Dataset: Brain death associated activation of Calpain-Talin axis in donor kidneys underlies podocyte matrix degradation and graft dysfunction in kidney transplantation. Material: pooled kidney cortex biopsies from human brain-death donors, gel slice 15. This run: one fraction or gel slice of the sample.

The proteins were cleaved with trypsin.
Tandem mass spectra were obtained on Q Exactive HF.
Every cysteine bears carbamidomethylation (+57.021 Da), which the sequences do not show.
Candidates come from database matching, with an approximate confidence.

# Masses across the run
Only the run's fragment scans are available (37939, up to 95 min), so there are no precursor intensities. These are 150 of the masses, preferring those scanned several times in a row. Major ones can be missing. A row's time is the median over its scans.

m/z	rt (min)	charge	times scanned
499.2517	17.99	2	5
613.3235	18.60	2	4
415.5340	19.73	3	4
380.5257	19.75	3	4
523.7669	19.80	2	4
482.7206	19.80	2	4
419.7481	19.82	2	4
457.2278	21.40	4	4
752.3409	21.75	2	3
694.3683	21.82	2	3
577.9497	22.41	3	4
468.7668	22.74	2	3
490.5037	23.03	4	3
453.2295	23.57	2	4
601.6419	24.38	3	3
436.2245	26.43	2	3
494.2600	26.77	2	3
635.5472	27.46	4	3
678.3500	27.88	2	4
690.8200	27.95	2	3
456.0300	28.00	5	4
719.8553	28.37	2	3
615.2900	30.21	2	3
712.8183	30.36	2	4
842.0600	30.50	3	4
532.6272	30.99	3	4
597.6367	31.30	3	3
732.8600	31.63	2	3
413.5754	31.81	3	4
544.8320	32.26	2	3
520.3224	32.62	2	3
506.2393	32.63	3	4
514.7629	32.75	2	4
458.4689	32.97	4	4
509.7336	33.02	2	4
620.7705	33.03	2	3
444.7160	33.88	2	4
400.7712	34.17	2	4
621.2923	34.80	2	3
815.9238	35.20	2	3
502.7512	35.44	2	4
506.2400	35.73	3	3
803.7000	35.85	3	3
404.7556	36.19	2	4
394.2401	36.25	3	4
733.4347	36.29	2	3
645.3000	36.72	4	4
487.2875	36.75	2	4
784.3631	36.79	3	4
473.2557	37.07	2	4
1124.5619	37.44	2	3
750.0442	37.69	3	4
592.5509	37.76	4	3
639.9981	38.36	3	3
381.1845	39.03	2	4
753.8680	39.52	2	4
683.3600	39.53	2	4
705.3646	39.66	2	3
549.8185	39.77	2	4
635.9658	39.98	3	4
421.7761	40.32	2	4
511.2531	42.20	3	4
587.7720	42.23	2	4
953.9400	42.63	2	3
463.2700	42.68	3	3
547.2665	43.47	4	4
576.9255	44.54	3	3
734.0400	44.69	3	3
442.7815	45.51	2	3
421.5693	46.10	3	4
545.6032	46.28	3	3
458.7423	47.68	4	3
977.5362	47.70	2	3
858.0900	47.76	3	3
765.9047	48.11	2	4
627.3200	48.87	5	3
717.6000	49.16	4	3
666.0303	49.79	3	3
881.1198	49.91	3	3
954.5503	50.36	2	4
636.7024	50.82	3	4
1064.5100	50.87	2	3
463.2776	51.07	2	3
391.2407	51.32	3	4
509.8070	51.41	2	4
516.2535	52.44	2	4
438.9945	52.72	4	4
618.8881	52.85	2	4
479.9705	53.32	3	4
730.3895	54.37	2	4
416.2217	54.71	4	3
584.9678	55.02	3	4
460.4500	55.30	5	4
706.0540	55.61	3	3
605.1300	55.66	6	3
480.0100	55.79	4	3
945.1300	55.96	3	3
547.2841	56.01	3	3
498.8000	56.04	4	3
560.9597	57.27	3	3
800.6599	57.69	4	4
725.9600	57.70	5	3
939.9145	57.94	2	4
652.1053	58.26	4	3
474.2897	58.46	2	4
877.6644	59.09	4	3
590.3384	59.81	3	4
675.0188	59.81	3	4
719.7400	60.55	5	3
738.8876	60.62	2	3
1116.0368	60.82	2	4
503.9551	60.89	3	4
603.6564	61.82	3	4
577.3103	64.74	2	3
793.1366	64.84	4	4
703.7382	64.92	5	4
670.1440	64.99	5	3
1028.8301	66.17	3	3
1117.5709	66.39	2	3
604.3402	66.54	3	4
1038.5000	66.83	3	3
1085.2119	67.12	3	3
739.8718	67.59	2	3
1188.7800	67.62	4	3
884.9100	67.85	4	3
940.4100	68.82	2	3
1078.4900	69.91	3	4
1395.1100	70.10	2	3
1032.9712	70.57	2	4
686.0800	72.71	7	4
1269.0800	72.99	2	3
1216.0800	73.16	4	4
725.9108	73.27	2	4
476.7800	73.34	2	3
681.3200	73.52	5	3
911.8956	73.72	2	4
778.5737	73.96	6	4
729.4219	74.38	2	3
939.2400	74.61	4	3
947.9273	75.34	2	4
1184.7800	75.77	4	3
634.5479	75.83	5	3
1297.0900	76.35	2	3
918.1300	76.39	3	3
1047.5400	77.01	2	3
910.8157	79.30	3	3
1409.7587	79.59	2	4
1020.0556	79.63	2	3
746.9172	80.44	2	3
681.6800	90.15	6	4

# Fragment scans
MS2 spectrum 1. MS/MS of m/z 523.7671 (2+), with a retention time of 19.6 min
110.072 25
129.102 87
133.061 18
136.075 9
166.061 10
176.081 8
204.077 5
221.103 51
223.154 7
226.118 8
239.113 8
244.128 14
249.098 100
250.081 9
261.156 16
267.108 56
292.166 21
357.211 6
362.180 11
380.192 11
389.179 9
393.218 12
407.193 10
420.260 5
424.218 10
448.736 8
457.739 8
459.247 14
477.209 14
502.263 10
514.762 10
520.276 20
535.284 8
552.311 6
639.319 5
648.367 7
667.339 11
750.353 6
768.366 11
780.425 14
Call: EHIDKYKN
Estimated probability: 0.99
Next best: n/a
From: Medium-chain specific acyl-CoA dehydrogenase, mitochondrial (ACADM, P11310)
Assignments: 110.072 [imm. H]; 133.061 [y1]; 136.075 [imm. Y]; 239.113 [a2]; 244.128 [y2-NH3]; 249.098 [b2-H2O]; 261.156 [y2]; 267.108 [b2]; 292.166 [internal KY]; 357.211 [internal IDK]; 362.180 [b3-H2O]; 380.192 [b3]; 407.193 [y3-NH3]; 420.260 [internal KYK]; 424.218 [y3]; 448.736 [b7-H2O²⁺]; 457.739 [b7²⁺]; 459.247 [y7²⁺]; 477.209 [b4-H2O]; 514.762 [p-H2O²⁺]; 520.276 [internal IDKY]; 535.284 [y4-NH3]; 552.311 [y4]; 667.339 [y5]; 768.366 [b6-H2O]; 780.425 [y6]

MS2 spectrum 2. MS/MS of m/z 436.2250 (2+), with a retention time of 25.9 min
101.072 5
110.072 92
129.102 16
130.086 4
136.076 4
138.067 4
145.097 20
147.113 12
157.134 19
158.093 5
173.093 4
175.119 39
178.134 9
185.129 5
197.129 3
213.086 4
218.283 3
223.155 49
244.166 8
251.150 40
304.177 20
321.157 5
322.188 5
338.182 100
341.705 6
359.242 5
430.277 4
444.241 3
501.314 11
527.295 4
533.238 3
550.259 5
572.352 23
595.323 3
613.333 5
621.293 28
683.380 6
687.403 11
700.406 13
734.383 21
Call: HLAPDYR
Estimated probability: 0.99
Next best: n/a
From: Glycine amidinotransferase, mitochondrial (GATM, P50440)
Assignments: 110.072 [imm. H]; 136.076 [imm. Y]; 157.134 [internal LA-CO]; 158.093 [y1-NH3]; 175.119 [y1]; 185.129 [internal LA]; 213.086 [internal PD]; 223.155 [a2]; 251.150 [b2]; 304.177 [b3-H2O]; 321.157 [y2-NH3]; 322.188 [b3]; 338.182 [y2]; 533.238 [y4-NH3]; 550.259 [y4]; 621.293 [y5]; 734.383 [y6]
Likely interfering peptide: TAQAAAALR (2+, m/z 436.75): 173.093 [b2]; 359.242 [y3]; 430.277 [y4]; 501.314 [y5]; 572.352 [y6]; 700.406 [y7]

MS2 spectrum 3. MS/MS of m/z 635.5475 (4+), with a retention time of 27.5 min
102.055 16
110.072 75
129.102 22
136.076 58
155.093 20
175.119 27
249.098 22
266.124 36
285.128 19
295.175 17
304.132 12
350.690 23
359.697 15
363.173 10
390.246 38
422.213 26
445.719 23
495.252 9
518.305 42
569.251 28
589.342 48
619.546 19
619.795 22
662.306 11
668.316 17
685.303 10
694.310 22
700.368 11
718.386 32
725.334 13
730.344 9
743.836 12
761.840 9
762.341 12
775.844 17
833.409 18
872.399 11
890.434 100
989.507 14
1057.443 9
Call: HQGVM[+15.9949]VGM[+15.9949]GQKDSYVGDEAQSKR
Estimated probability: 0.99
Next best: n/a
From: Actin, cytoplasmic 1 (ACTB, P60709) (or a close relative)
Assignments: 102.055 [imm. E]; 110.072 [imm. H]; 136.076 [imm. Y]; 175.119 [y1]; 249.098 [b2-NH3]; 266.124 [b2]; 285.128 [b5²⁺]; 295.175 [y5²⁺]; 304.132 [internal GVM[+15.9949]]; 350.690 [y6-H2O²⁺]; 359.697 [y6²⁺]; 363.173 [b7²⁺]; 390.246 [y3]; 422.213 [b4]; 445.719 [y8²⁺]; 495.252 [y9²⁺]; 518.305 [y4]; 569.251 [b5]; 589.342 [y5]; 619.546 [p-CH4SO⁴⁺]; 619.795 [p-CH4SO⁴⁺ isotope]; 668.316 [b6]; 685.303 [b13-H2O²⁺]; 694.310 [b13²⁺]; 700.368 [y6-H2O]; 718.386 [y6]; 725.334 [b7]; 775.844 [b14²⁺]; 833.409 [y7]; 890.434 [y8]; 989.507 [y9]; 1057.443 [b10]

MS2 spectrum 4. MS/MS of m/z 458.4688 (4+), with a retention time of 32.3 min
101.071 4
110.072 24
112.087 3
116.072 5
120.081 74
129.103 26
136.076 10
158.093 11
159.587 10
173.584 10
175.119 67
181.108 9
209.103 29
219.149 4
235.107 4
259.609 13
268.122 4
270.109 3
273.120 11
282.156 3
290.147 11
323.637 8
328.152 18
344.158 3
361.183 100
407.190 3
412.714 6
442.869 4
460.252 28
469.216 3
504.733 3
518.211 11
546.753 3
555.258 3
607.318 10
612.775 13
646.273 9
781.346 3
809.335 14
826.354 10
Call: HAHGDQYKATDFVADR
Estimated probability: 0.99
Next best: n/a
From: Isocitrate dehydrogenase [NADP], mitochondrial (IDH2, P48735)
Assignments: 101.071 [imm. Q]; 110.072 [imm. H]; 112.087 [imm. R-NH3]; 120.081 [imm. F]; 136.076 [imm. Y]; 158.093 [y1-NH3]; 173.584 [b3²⁺]; 175.119 [y1]; 181.108 [a2]; 209.103 [b2]; 259.609 [b5²⁺]; 273.120 [y2-NH3]; 290.147 [y2]; 323.637 [b6²⁺]; 328.152 [b3-H2O]; 344.158 [y3-NH3]; 361.183 [y3]; 460.252 [y4]; 469.216 [b8²⁺]; 504.733 [b9²⁺]; 518.211 [b5]; 546.753 [b10-NH3²⁺]; 555.258 [b10²⁺]; 607.318 [y5]; 612.775 [b11²⁺]; 646.273 [b6]; 809.335 [b7]

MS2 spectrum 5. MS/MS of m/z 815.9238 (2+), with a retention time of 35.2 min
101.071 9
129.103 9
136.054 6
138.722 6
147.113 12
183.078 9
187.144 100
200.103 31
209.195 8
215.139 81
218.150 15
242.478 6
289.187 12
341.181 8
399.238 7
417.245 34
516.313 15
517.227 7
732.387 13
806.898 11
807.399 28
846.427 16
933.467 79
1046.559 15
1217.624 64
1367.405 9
Call: TIAQGNLSNTDVQAAK
Estimated probability: 0.99
Next best: n/a
From: Cytochrome b-c1 complex subunit 2, mitochondrial (UQCRC2, P22695)
Assignments: 101.071 [imm. Q]; 129.103 [y1-H2O]; 147.113 [y1]; 187.144 [a2]; 200.103 [internal AQ]; 215.139 [b2]; 218.150 [y2]; 289.187 [y3]; 417.245 [y4]; 516.313 [y5]; 732.387 [y7]; 846.427 [y8]; 933.467 [y9]

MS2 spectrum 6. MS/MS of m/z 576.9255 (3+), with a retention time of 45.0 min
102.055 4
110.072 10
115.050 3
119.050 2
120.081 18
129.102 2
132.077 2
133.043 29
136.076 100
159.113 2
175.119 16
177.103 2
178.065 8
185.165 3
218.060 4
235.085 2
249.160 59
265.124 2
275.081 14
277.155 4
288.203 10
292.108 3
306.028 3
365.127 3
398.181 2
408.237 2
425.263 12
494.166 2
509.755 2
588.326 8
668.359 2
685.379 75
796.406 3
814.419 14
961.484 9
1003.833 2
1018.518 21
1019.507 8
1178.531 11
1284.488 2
Call: YIGGCCGFEPYHIR
Estimated probability: 0.99
Next best: n/a
From: Betaine--homocysteine S-methyltransferase 1 (BHMT, Q93088) (or a close relative)
Assignments: 102.055 [imm. E]; 110.072 [imm. H]; 115.050 [internal GG]; 120.081 [imm. F]; 133.043 [imm. C(cam)]; 136.076 [imm. Y]; 175.119 [y1]; 218.060 [internal GC]; 249.160 [a2]; 275.081 [internal GGC]; 277.155 [b2]; 288.203 [y2]; 365.127 [internal CGF]; 398.181 [internal PYH]; 408.237 [y3-NH3]; 425.263 [y3]; 509.755 [y8²⁺]; 588.326 [y4]; 668.359 [y5-NH3]; 685.379 [y5]; 796.406 [y6-H2O]; 814.419 [y6]; 961.484 [y7]; 1018.518 [y8]; 1178.531 [y9]

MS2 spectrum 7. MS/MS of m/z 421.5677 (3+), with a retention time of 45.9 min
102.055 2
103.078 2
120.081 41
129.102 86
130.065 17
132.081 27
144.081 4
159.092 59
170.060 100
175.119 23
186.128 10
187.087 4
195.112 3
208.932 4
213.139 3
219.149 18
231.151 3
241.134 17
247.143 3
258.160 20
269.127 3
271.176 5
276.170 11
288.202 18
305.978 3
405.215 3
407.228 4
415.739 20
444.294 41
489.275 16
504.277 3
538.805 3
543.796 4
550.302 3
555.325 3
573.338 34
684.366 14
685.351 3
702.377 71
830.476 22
Call: WVFKEEGVLR
Estimated probability: 0.99
Next best: n/a
From: Dolichyl-diphosphooligosaccharide--protein glycosyltransferase 48 kDa subunit (DDOST, P39656)
Assignments: 102.055 [imm. E]; 120.081 [imm. F]; 159.092 [imm. W]; 175.119 [y1]; 219.149 [internal VF-CO]; 247.143 [internal VF]; 258.160 [a2]; 271.176 [y2-NH3]; 276.170 [internal FK]; 288.202 [y2]; 405.215 [internal FKE]; 407.228 [y7-NH3²⁺]; 415.739 [y7²⁺]; 444.294 [y4]; 489.275 [y8²⁺]; 538.805 [y9²⁺]; 555.325 [y5-H2O]; 573.338 [y5]; 684.366 [y6-H2O]; 685.351 [y6-NH3]; 702.377 [y6]; 830.476 [y7]

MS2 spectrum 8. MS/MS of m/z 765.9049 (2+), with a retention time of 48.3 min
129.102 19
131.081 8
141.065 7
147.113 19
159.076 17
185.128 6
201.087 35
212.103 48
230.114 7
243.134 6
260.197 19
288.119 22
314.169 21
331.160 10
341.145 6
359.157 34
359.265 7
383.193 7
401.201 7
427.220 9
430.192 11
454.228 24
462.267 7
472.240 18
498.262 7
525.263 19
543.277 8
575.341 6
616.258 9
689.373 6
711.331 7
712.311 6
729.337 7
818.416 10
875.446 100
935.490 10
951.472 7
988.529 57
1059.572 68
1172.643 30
Call: ASAELALGENSEVLK
Estimated probability: 0.99
Next best: n/a
From: Aspartate aminotransferase, mitochondrial (GOT2, P00505)
Assignments: 129.102 [y1-H2O]; 131.081 [a2]; 141.065 [b2-H2O]; 147.113 [y1]; 159.076 [b2]; 185.128 [internal LA]; 201.087 [internal AE]; 212.103 [b3-H2O]; 230.114 [b3]; 243.134 [internal EL]; 260.197 [y2]; 288.119 [internal SAE]; 314.169 [internal AEL]; 331.160 [a4]; 341.145 [b4-H2O]; 359.157 [b4]; 359.265 [y3]; 401.201 [y7-NH3²⁺]; 430.192 [internal NSEV]; 454.228 [b5-H2O]; 472.240 [b5]; 525.263 [b6-H2O]; 543.277 [b6]; 575.341 [y5]; 875.446 [y8]; 988.529 [y9]; 1059.572 [y10]; 1172.643 [y11]

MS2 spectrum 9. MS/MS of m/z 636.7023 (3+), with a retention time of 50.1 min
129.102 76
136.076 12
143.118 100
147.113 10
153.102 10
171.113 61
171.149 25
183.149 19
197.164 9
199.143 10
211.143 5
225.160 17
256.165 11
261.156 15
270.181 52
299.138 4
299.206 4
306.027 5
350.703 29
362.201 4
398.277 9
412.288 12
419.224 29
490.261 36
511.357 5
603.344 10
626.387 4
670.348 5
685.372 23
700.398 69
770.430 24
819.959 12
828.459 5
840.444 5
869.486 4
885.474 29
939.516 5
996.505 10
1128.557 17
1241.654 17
Call: GIVVGIKLDQGGAPLAGTNK
Estimated probability: 0.99
Next best: n/a
From: Fructose-bisphosphate aldolase B (ALDOB, P05062)
Assignments: 129.102 [y1-H2O]; 143.118 [a2]; 147.113 [y1]; 153.102 [b2-H2O]; 171.113 [b2]; 171.149 [internal VV-CO]; 183.149 [internal PL-CO]; 199.143 [internal VV]; 211.143 [internal PL]; 256.165 [internal VVG]; 261.156 [y2]; 270.181 [b3]; 299.206 [internal GIK]; 350.703 [y7²⁺]; 362.201 [y3]; 398.277 [internal VGIK]; 412.288 [internal GIKL]; 419.224 [y4]; 490.261 [y5]; 603.344 [y6]; 685.372 [y14²⁺]; 700.398 [y7]; 770.430 [y16²⁺]; 819.959 [y17²⁺]; 828.459 [y9]; 869.486 [y18²⁺]; 885.474 [y10]; 996.505 [y11-NH3]; 1128.557 [y12]; 1241.654 [y13]

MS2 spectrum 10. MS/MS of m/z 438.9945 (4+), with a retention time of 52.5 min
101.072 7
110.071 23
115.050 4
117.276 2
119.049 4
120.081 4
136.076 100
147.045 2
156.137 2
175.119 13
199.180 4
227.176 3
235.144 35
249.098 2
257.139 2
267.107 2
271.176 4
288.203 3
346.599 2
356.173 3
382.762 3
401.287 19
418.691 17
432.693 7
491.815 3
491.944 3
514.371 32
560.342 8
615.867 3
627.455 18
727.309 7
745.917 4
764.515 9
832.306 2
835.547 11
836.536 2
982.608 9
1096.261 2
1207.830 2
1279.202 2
Call: YVGGQEHFAHLLILR
Estimated probability: 0.99
Next best: n/a
From: Alpha-1-acid glycoprotein 1 (ORM1, P02763)
Assignments: 101.072 [imm. Q]; 110.071 [imm. H]; 115.050 [internal GG]; 120.081 [imm. F]; 136.076 [imm. Y]; 175.119 [y1]; 199.180 [internal LL-CO]; 227.176 [internal LL]; 235.144 [a2]; 249.098 [internal EH-H2O]; 267.107 [internal EH]; 271.176 [y2-NH3]; 288.203 [y2]; 356.173 [internal HFA]; 382.762 [y6²⁺]; 401.287 [y3]; 491.815 [y8²⁺]; 514.371 [y4]; 560.342 [y9²⁺]; 627.455 [y5]; 745.917 [y13²⁺]; 764.515 [y6]; 835.547 [y7]

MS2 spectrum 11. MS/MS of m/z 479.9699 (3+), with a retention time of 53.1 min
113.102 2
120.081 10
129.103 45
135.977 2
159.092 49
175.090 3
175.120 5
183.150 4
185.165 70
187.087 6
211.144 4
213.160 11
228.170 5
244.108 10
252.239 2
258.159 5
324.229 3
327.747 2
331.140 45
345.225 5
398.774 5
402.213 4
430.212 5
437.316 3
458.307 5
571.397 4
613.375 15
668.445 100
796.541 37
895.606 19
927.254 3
Call: LVSGWVKPIIIGR
Estimated probability: 0.99
Next best: n/a
From: Isocitrate dehydrogenase [NADP] cytoplasmic (IDH1, O75874)
Assignments: 159.092 [imm. W]; 175.120 [y1]; 183.150 [internal PI-CO]; 185.165 [a2]; 211.144 [internal PI]; 213.160 [b2]; 228.170 [internal VK]; 244.108 [internal GW]; 324.229 [internal PII]; 331.140 [internal SGW]; 345.225 [y3]; 398.774 [y7²⁺]; 430.212 [internal VSGW]; 437.316 [internal PIII]; 458.307 [y4]; 571.397 [y5]; 613.375 [y11²⁺]; 668.445 [y6]; 796.541 [y7]; 895.606 [y8]

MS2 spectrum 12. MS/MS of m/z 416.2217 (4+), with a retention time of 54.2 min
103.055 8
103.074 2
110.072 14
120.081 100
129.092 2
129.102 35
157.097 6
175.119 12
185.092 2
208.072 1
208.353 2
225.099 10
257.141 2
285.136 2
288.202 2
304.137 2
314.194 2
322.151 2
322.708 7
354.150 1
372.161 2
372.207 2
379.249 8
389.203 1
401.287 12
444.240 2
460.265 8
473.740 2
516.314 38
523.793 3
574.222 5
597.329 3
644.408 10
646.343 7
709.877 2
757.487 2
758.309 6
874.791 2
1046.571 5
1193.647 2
Call: FPSHFSSDLKDLLR
Estimated probability: 0.99
Next best: n/a
From: cAMP-dependent protein kinase catalytic subunit alpha (PRKACA, P17612) (or a close relative)
Assignments: 110.072 [imm. H]; 120.081 [imm. F]; 157.097 [internal PS-CO]; 175.119 [y1]; 185.092 [internal PS]; 225.099 [internal SH]; 257.141 [internal HF-CO]; 285.136 [internal HF]; 288.202 [y2]; 304.137 [internal PSH-H2O]; 314.194 [y5-NH3²⁺]; 322.151 [internal PSH]; 322.708 [y5²⁺]; 379.249 [y6²⁺]; 401.287 [y3]; 444.240 [y11³⁺]; 516.314 [y4]; 523.793 [y9²⁺]; 597.329 [y10²⁺]; 644.408 [y5]; 757.487 [y6]; 1046.571 [y9]; 1193.647 [y10]

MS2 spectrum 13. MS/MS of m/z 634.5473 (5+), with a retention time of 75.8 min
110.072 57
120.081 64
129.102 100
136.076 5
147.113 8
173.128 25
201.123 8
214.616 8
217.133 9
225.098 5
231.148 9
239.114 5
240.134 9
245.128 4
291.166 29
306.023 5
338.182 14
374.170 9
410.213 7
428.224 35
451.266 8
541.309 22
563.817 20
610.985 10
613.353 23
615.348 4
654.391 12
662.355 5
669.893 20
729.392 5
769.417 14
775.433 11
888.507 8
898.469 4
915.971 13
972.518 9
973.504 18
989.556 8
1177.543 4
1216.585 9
Call: KFSLDALITHVLPFEKINEGFDLLHSGK
Estimated probability: 0.99
Next best: n/a
From: All-trans-retinol dehydrogenase [NAD(+)] ADH1B (ADH1B, P00325) (or a close relative)
Assignments: 110.072 [imm. H]; 120.081 [imm. F]; 129.102 [y1-H2O]; 147.113 [y1]; 173.128 [internal SL-CO]; 201.123 [internal SL]; 214.616 [y4²⁺]; 217.133 [internal PF-CO]; 225.098 [internal HS]; 239.114 [internal TH]; 245.128 [internal PF]; 291.166 [y3]; 338.182 [internal THV]; 374.170 [internal PFE]; 410.213 [y4-H2O]; 428.224 [y4]; 451.266 [internal ITHV]; 541.309 [y5]; 563.817 [b10²⁺]; 610.985 [y16³⁺]; 613.353 [b11²⁺]; 615.348 [internal PFEKI]; 654.391 [y6]; 662.355 [b6]; 669.893 [b12²⁺]; 729.392 [y13²⁺]; 769.417 [y7]; 775.433 [b7]; 888.507 [b8]; 898.469 [y24³⁺]; 915.971 [y16²⁺]; 972.518 [y17²⁺]; 973.504 [y9]; 989.556 [b9]; 1216.585 [y11]

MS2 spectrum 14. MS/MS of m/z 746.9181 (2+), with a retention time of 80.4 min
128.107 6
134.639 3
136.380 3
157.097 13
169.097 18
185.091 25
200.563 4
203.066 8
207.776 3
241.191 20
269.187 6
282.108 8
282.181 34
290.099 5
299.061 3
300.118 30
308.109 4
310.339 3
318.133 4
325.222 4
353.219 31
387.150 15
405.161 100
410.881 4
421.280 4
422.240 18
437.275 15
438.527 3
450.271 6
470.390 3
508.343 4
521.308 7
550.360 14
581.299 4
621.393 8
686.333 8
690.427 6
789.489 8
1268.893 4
Call: [+42.0106]-LLPALASVPALPSDS
Estimated probability: 0.90
Next best: n/a
From: Aminoacylase-1 (ACY1, Q03154)
Assignments: 128.107 [a1]; 157.097 [internal PS-CO]; 169.097 [internal PA]; 185.091 [internal PS]; 203.066 [y2-H2O]; 241.191 [a2]; 269.187 [b2]; 282.108 [internal PSD-H2O]; 282.181 [internal LPA]; 290.099 [y3-H2O]; 300.118 [internal PSD]; 308.109 [y3]; 353.219 [internal PALA]; 387.150 [y4-H2O]; 405.161 [y4]; 437.275 [b4]; 550.360 [b5]; 621.393 [b6]; 686.333 [y7]; 690.427 [b7-H2O]; 789.489 [b8-H2O]

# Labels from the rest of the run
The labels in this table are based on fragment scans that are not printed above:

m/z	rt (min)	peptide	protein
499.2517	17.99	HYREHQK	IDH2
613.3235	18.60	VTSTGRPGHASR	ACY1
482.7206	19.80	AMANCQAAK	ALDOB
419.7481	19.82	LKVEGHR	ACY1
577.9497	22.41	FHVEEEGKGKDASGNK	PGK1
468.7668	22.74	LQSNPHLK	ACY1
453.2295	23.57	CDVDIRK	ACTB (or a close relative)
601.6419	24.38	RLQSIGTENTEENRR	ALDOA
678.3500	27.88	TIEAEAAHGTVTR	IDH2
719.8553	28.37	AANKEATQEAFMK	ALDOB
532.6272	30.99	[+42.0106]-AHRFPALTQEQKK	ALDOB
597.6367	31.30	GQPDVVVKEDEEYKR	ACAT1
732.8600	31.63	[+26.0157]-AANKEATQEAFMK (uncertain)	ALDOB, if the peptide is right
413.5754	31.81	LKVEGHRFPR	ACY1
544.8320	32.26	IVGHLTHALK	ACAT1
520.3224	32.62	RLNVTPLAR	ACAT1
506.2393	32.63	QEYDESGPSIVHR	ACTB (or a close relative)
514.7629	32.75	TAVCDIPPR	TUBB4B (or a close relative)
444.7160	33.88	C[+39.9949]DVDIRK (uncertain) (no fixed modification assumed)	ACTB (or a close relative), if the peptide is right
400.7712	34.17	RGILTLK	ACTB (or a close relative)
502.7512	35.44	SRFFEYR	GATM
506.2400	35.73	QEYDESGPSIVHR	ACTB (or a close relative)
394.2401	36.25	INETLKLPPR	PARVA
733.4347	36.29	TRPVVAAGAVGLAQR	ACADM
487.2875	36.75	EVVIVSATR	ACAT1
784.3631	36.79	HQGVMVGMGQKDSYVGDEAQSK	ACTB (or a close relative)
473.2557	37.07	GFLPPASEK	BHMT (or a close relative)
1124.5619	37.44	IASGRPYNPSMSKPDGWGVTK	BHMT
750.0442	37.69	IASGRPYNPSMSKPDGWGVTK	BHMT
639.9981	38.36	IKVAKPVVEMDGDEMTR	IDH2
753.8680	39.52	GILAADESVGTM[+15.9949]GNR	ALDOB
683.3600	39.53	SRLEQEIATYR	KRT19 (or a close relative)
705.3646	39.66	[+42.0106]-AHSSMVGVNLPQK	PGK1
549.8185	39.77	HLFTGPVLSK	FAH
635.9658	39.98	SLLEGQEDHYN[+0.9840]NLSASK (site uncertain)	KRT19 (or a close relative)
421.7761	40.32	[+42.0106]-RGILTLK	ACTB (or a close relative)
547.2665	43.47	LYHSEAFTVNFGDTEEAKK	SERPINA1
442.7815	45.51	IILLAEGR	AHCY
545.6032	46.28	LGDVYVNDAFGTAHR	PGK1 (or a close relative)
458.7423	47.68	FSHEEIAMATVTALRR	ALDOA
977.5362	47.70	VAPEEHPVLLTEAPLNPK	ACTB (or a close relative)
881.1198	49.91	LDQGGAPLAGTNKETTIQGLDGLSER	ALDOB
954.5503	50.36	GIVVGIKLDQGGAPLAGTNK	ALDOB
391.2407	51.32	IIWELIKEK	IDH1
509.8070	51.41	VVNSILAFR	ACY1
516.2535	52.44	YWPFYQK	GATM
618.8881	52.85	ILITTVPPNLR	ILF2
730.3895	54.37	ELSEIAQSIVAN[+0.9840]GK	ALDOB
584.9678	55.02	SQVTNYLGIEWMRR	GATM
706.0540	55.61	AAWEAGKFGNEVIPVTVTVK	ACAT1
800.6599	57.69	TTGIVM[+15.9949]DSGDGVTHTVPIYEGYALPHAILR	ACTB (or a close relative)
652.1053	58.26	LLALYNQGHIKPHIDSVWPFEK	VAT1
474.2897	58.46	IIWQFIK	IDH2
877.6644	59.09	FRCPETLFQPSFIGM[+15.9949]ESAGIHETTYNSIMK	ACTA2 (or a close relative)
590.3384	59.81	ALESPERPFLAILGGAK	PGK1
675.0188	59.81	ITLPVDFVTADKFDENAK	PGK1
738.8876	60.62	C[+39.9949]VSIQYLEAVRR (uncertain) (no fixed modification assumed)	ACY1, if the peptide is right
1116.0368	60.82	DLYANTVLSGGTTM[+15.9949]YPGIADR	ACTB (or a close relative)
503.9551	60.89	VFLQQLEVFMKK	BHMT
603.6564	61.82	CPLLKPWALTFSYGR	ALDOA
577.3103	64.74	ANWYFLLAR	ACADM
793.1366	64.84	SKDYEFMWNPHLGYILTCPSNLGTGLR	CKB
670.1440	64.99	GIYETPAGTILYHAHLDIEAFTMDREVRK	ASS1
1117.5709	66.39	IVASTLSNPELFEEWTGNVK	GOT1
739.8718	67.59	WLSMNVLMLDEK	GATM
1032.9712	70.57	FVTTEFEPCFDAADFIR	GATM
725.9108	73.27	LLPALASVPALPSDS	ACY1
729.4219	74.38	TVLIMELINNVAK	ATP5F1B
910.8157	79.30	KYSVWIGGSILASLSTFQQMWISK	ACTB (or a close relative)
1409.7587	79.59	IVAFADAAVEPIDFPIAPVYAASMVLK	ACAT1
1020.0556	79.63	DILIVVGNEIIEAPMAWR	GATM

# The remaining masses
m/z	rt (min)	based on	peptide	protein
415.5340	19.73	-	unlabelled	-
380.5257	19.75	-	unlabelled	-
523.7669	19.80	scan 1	EHIDKYKN	ACADM
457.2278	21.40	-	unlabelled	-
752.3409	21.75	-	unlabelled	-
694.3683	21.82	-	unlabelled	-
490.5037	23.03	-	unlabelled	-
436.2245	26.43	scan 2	HLAPDYR	GATM
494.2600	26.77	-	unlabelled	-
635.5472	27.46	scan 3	HQGVM[+15.9949]VGM[+15.9949]GQKDSYVGDEAQSKR	ACTB (or a close relative)
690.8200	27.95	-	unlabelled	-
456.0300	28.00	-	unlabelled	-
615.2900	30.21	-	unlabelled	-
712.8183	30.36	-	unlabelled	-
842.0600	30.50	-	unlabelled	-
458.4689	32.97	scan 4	HAHGDQYKATDFVADR	IDH2
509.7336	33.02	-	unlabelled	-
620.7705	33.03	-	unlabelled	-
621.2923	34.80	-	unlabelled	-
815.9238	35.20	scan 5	TIAQGNLSNTDVQAAK	UQCRC2
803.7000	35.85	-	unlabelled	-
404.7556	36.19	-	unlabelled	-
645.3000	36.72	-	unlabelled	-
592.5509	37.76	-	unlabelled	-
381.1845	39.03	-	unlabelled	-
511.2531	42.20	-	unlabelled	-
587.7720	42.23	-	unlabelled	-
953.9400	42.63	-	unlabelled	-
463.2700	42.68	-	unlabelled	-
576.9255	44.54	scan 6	YIGGCCGFEPYHIR	BHMT (or a close relative)
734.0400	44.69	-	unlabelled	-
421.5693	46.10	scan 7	WVFKEEGVLR	DDOST
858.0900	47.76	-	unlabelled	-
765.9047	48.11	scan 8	ASAELALGENSEVLK	GOT2
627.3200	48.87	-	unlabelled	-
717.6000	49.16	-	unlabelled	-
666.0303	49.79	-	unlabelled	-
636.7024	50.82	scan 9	GIVVGIKLDQGGAPLAGTNK	ALDOB
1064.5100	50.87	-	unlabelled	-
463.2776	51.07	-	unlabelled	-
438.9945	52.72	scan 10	YVGGQEHFAHLLILR	ORM1
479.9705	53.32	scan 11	LVSGWVKPIIIGR	IDH1
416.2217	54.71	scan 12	FPSHFSSDLKDLLR	PRKACA (or a close relative)
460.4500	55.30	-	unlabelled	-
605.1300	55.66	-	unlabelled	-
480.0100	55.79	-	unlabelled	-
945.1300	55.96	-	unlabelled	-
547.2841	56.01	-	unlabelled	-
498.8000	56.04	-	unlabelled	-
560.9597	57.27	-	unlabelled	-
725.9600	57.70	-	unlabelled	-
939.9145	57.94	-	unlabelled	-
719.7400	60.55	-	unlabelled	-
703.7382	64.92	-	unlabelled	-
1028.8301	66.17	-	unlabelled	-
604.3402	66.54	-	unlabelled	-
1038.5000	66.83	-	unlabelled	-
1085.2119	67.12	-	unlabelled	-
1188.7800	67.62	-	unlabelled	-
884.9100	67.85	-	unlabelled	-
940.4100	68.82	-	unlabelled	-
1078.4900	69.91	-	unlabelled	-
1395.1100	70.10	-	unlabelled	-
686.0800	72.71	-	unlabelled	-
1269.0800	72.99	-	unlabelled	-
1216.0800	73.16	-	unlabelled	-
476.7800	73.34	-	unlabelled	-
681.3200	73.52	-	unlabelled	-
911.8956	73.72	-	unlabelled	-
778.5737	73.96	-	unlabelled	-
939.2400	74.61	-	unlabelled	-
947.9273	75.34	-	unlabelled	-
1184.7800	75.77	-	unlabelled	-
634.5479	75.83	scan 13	KFSLDALITHVLPFEKINEGFDLLHSGK	ADH1B (or a close relative)
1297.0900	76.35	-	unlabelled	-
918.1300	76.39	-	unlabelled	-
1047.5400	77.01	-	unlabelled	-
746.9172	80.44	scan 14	[+42.0106]-LLPALASVPALPSDS	ACY1
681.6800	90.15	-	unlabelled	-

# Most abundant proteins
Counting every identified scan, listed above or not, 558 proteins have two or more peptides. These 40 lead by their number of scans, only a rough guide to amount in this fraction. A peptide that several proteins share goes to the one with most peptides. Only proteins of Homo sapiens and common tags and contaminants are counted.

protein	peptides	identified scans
Actin, cytoplasmic 1 (ACTB, P60709)	73	625
Fructose-bisphosphate aldolase B (ALDOB, P05062)	48	217
Glycine amidinotransferase, mitochondrial (GATM, P50440)	51	187
Aminoacylase-1 (ACY1, Q03154)	38	184
Acetyl-CoA acetyltransferase, mitochondrial (ACAT1, P24752)	51	180
Phosphoglycerate kinase 1 (PGK1, P00558)	52	176
Betaine--homocysteine S-methyltransferase 1 (BHMT, Q93088)	39	167
3-ketoacyl-CoA thiolase, mitochondrial (ACAA2, P42765)	46	146
Isocitrate dehydrogenase [NADP], mitochondrial (IDH2, P48735)	43	145
Aspartate aminotransferase, mitochondrial (GOT2, P00505)	36	109
Argininosuccinate synthase (ASS1, P00966)	47	102
Keratin, type I cytoskeletal 19 (KRT19, P08727)	45	102
Medium-chain specific acyl-CoA dehydrogenase, mitochondrial (ACADM, P11310)	33	93
Fructose-bisphosphate aldolase A (ALDOA, P04075)	38	90
Creatine kinase B-type (CKB, P12277)	29	86
Succinate--CoA ligase [GDP-forming] subunit beta, mitochondrial (SUCLG2, Q96I99)	47	84
Aspartate aminotransferase, cytoplasmic (GOT1, P17174)	37	71
Pyruvate dehydrogenase E1 component subunit alpha, somatic form, mitochondrial (PDHA1, P08559)	38	68
Cytochrome b-c1 complex subunit 2, mitochondrial (UQCRC2, P22695)	28	58
3-ketoacyl-CoA thiolase, peroxisomal (ACAA1, P09110)	29	55
Succinate--CoA ligase [ADP-forming] subunit beta, mitochondrial (SUCLA2, Q9P2R7)	35	54
Adenosylhomocysteinase (AHCY, P23526)	34	52
Isocitrate dehydrogenase [NADP] cytoplasmic (IDH1, O75874)	32	51
Actin, aortic smooth muscle (ACTA2, P62736)	17	51
2',3'-cyclic-nucleotide 3'-phosphodiesterase (CNP, P09543)	35	48
All-trans-retinol dehydrogenase [NAD(+)] ADH1B (ADH1B, P00325)	28	47
Fumarylacetoacetase (FAH, P16930)	21	46
Enoyl-CoA delta isomerase 2 (ECI2, O75521)	27	45
Short/branched chain specific acyl-CoA dehydrogenase, mitochondrial (ACADSB, P45954)	25	44
Eukaryotic initiation factor 4A-I (EIF4A1, P60842)	26	43
Acyl-coenzyme A thioesterase 2, mitochondrial (ACOT2, P49753)	27	42
Keratin, type I cytoskeletal 18 (KRT18, P05783)	29	40
Tubulin alpha-1B chain (TUBA1B, P68363) (or a close relative)	28	39
Synaptic vesicle membrane protein VAT-1 homolog (VAT1, Q99536)	22	39
V-type proton ATPase subunit C 1 (ATP6V1C1, P21283)	32	38
ATP synthase F(1) complex subunit alpha, mitochondrial (ATP5F1A, P25705)	31	38
Alpha-2-macroglobulin receptor-associated protein (LRPAP1, P30533)	30	38
Gamma-butyrobetaine dioxygenase (BBOX1, O75936)	27	38
Haptoglobin (HP, P00738)	19	38
Actin-related protein 2 (ACTR2, P61160)	26	37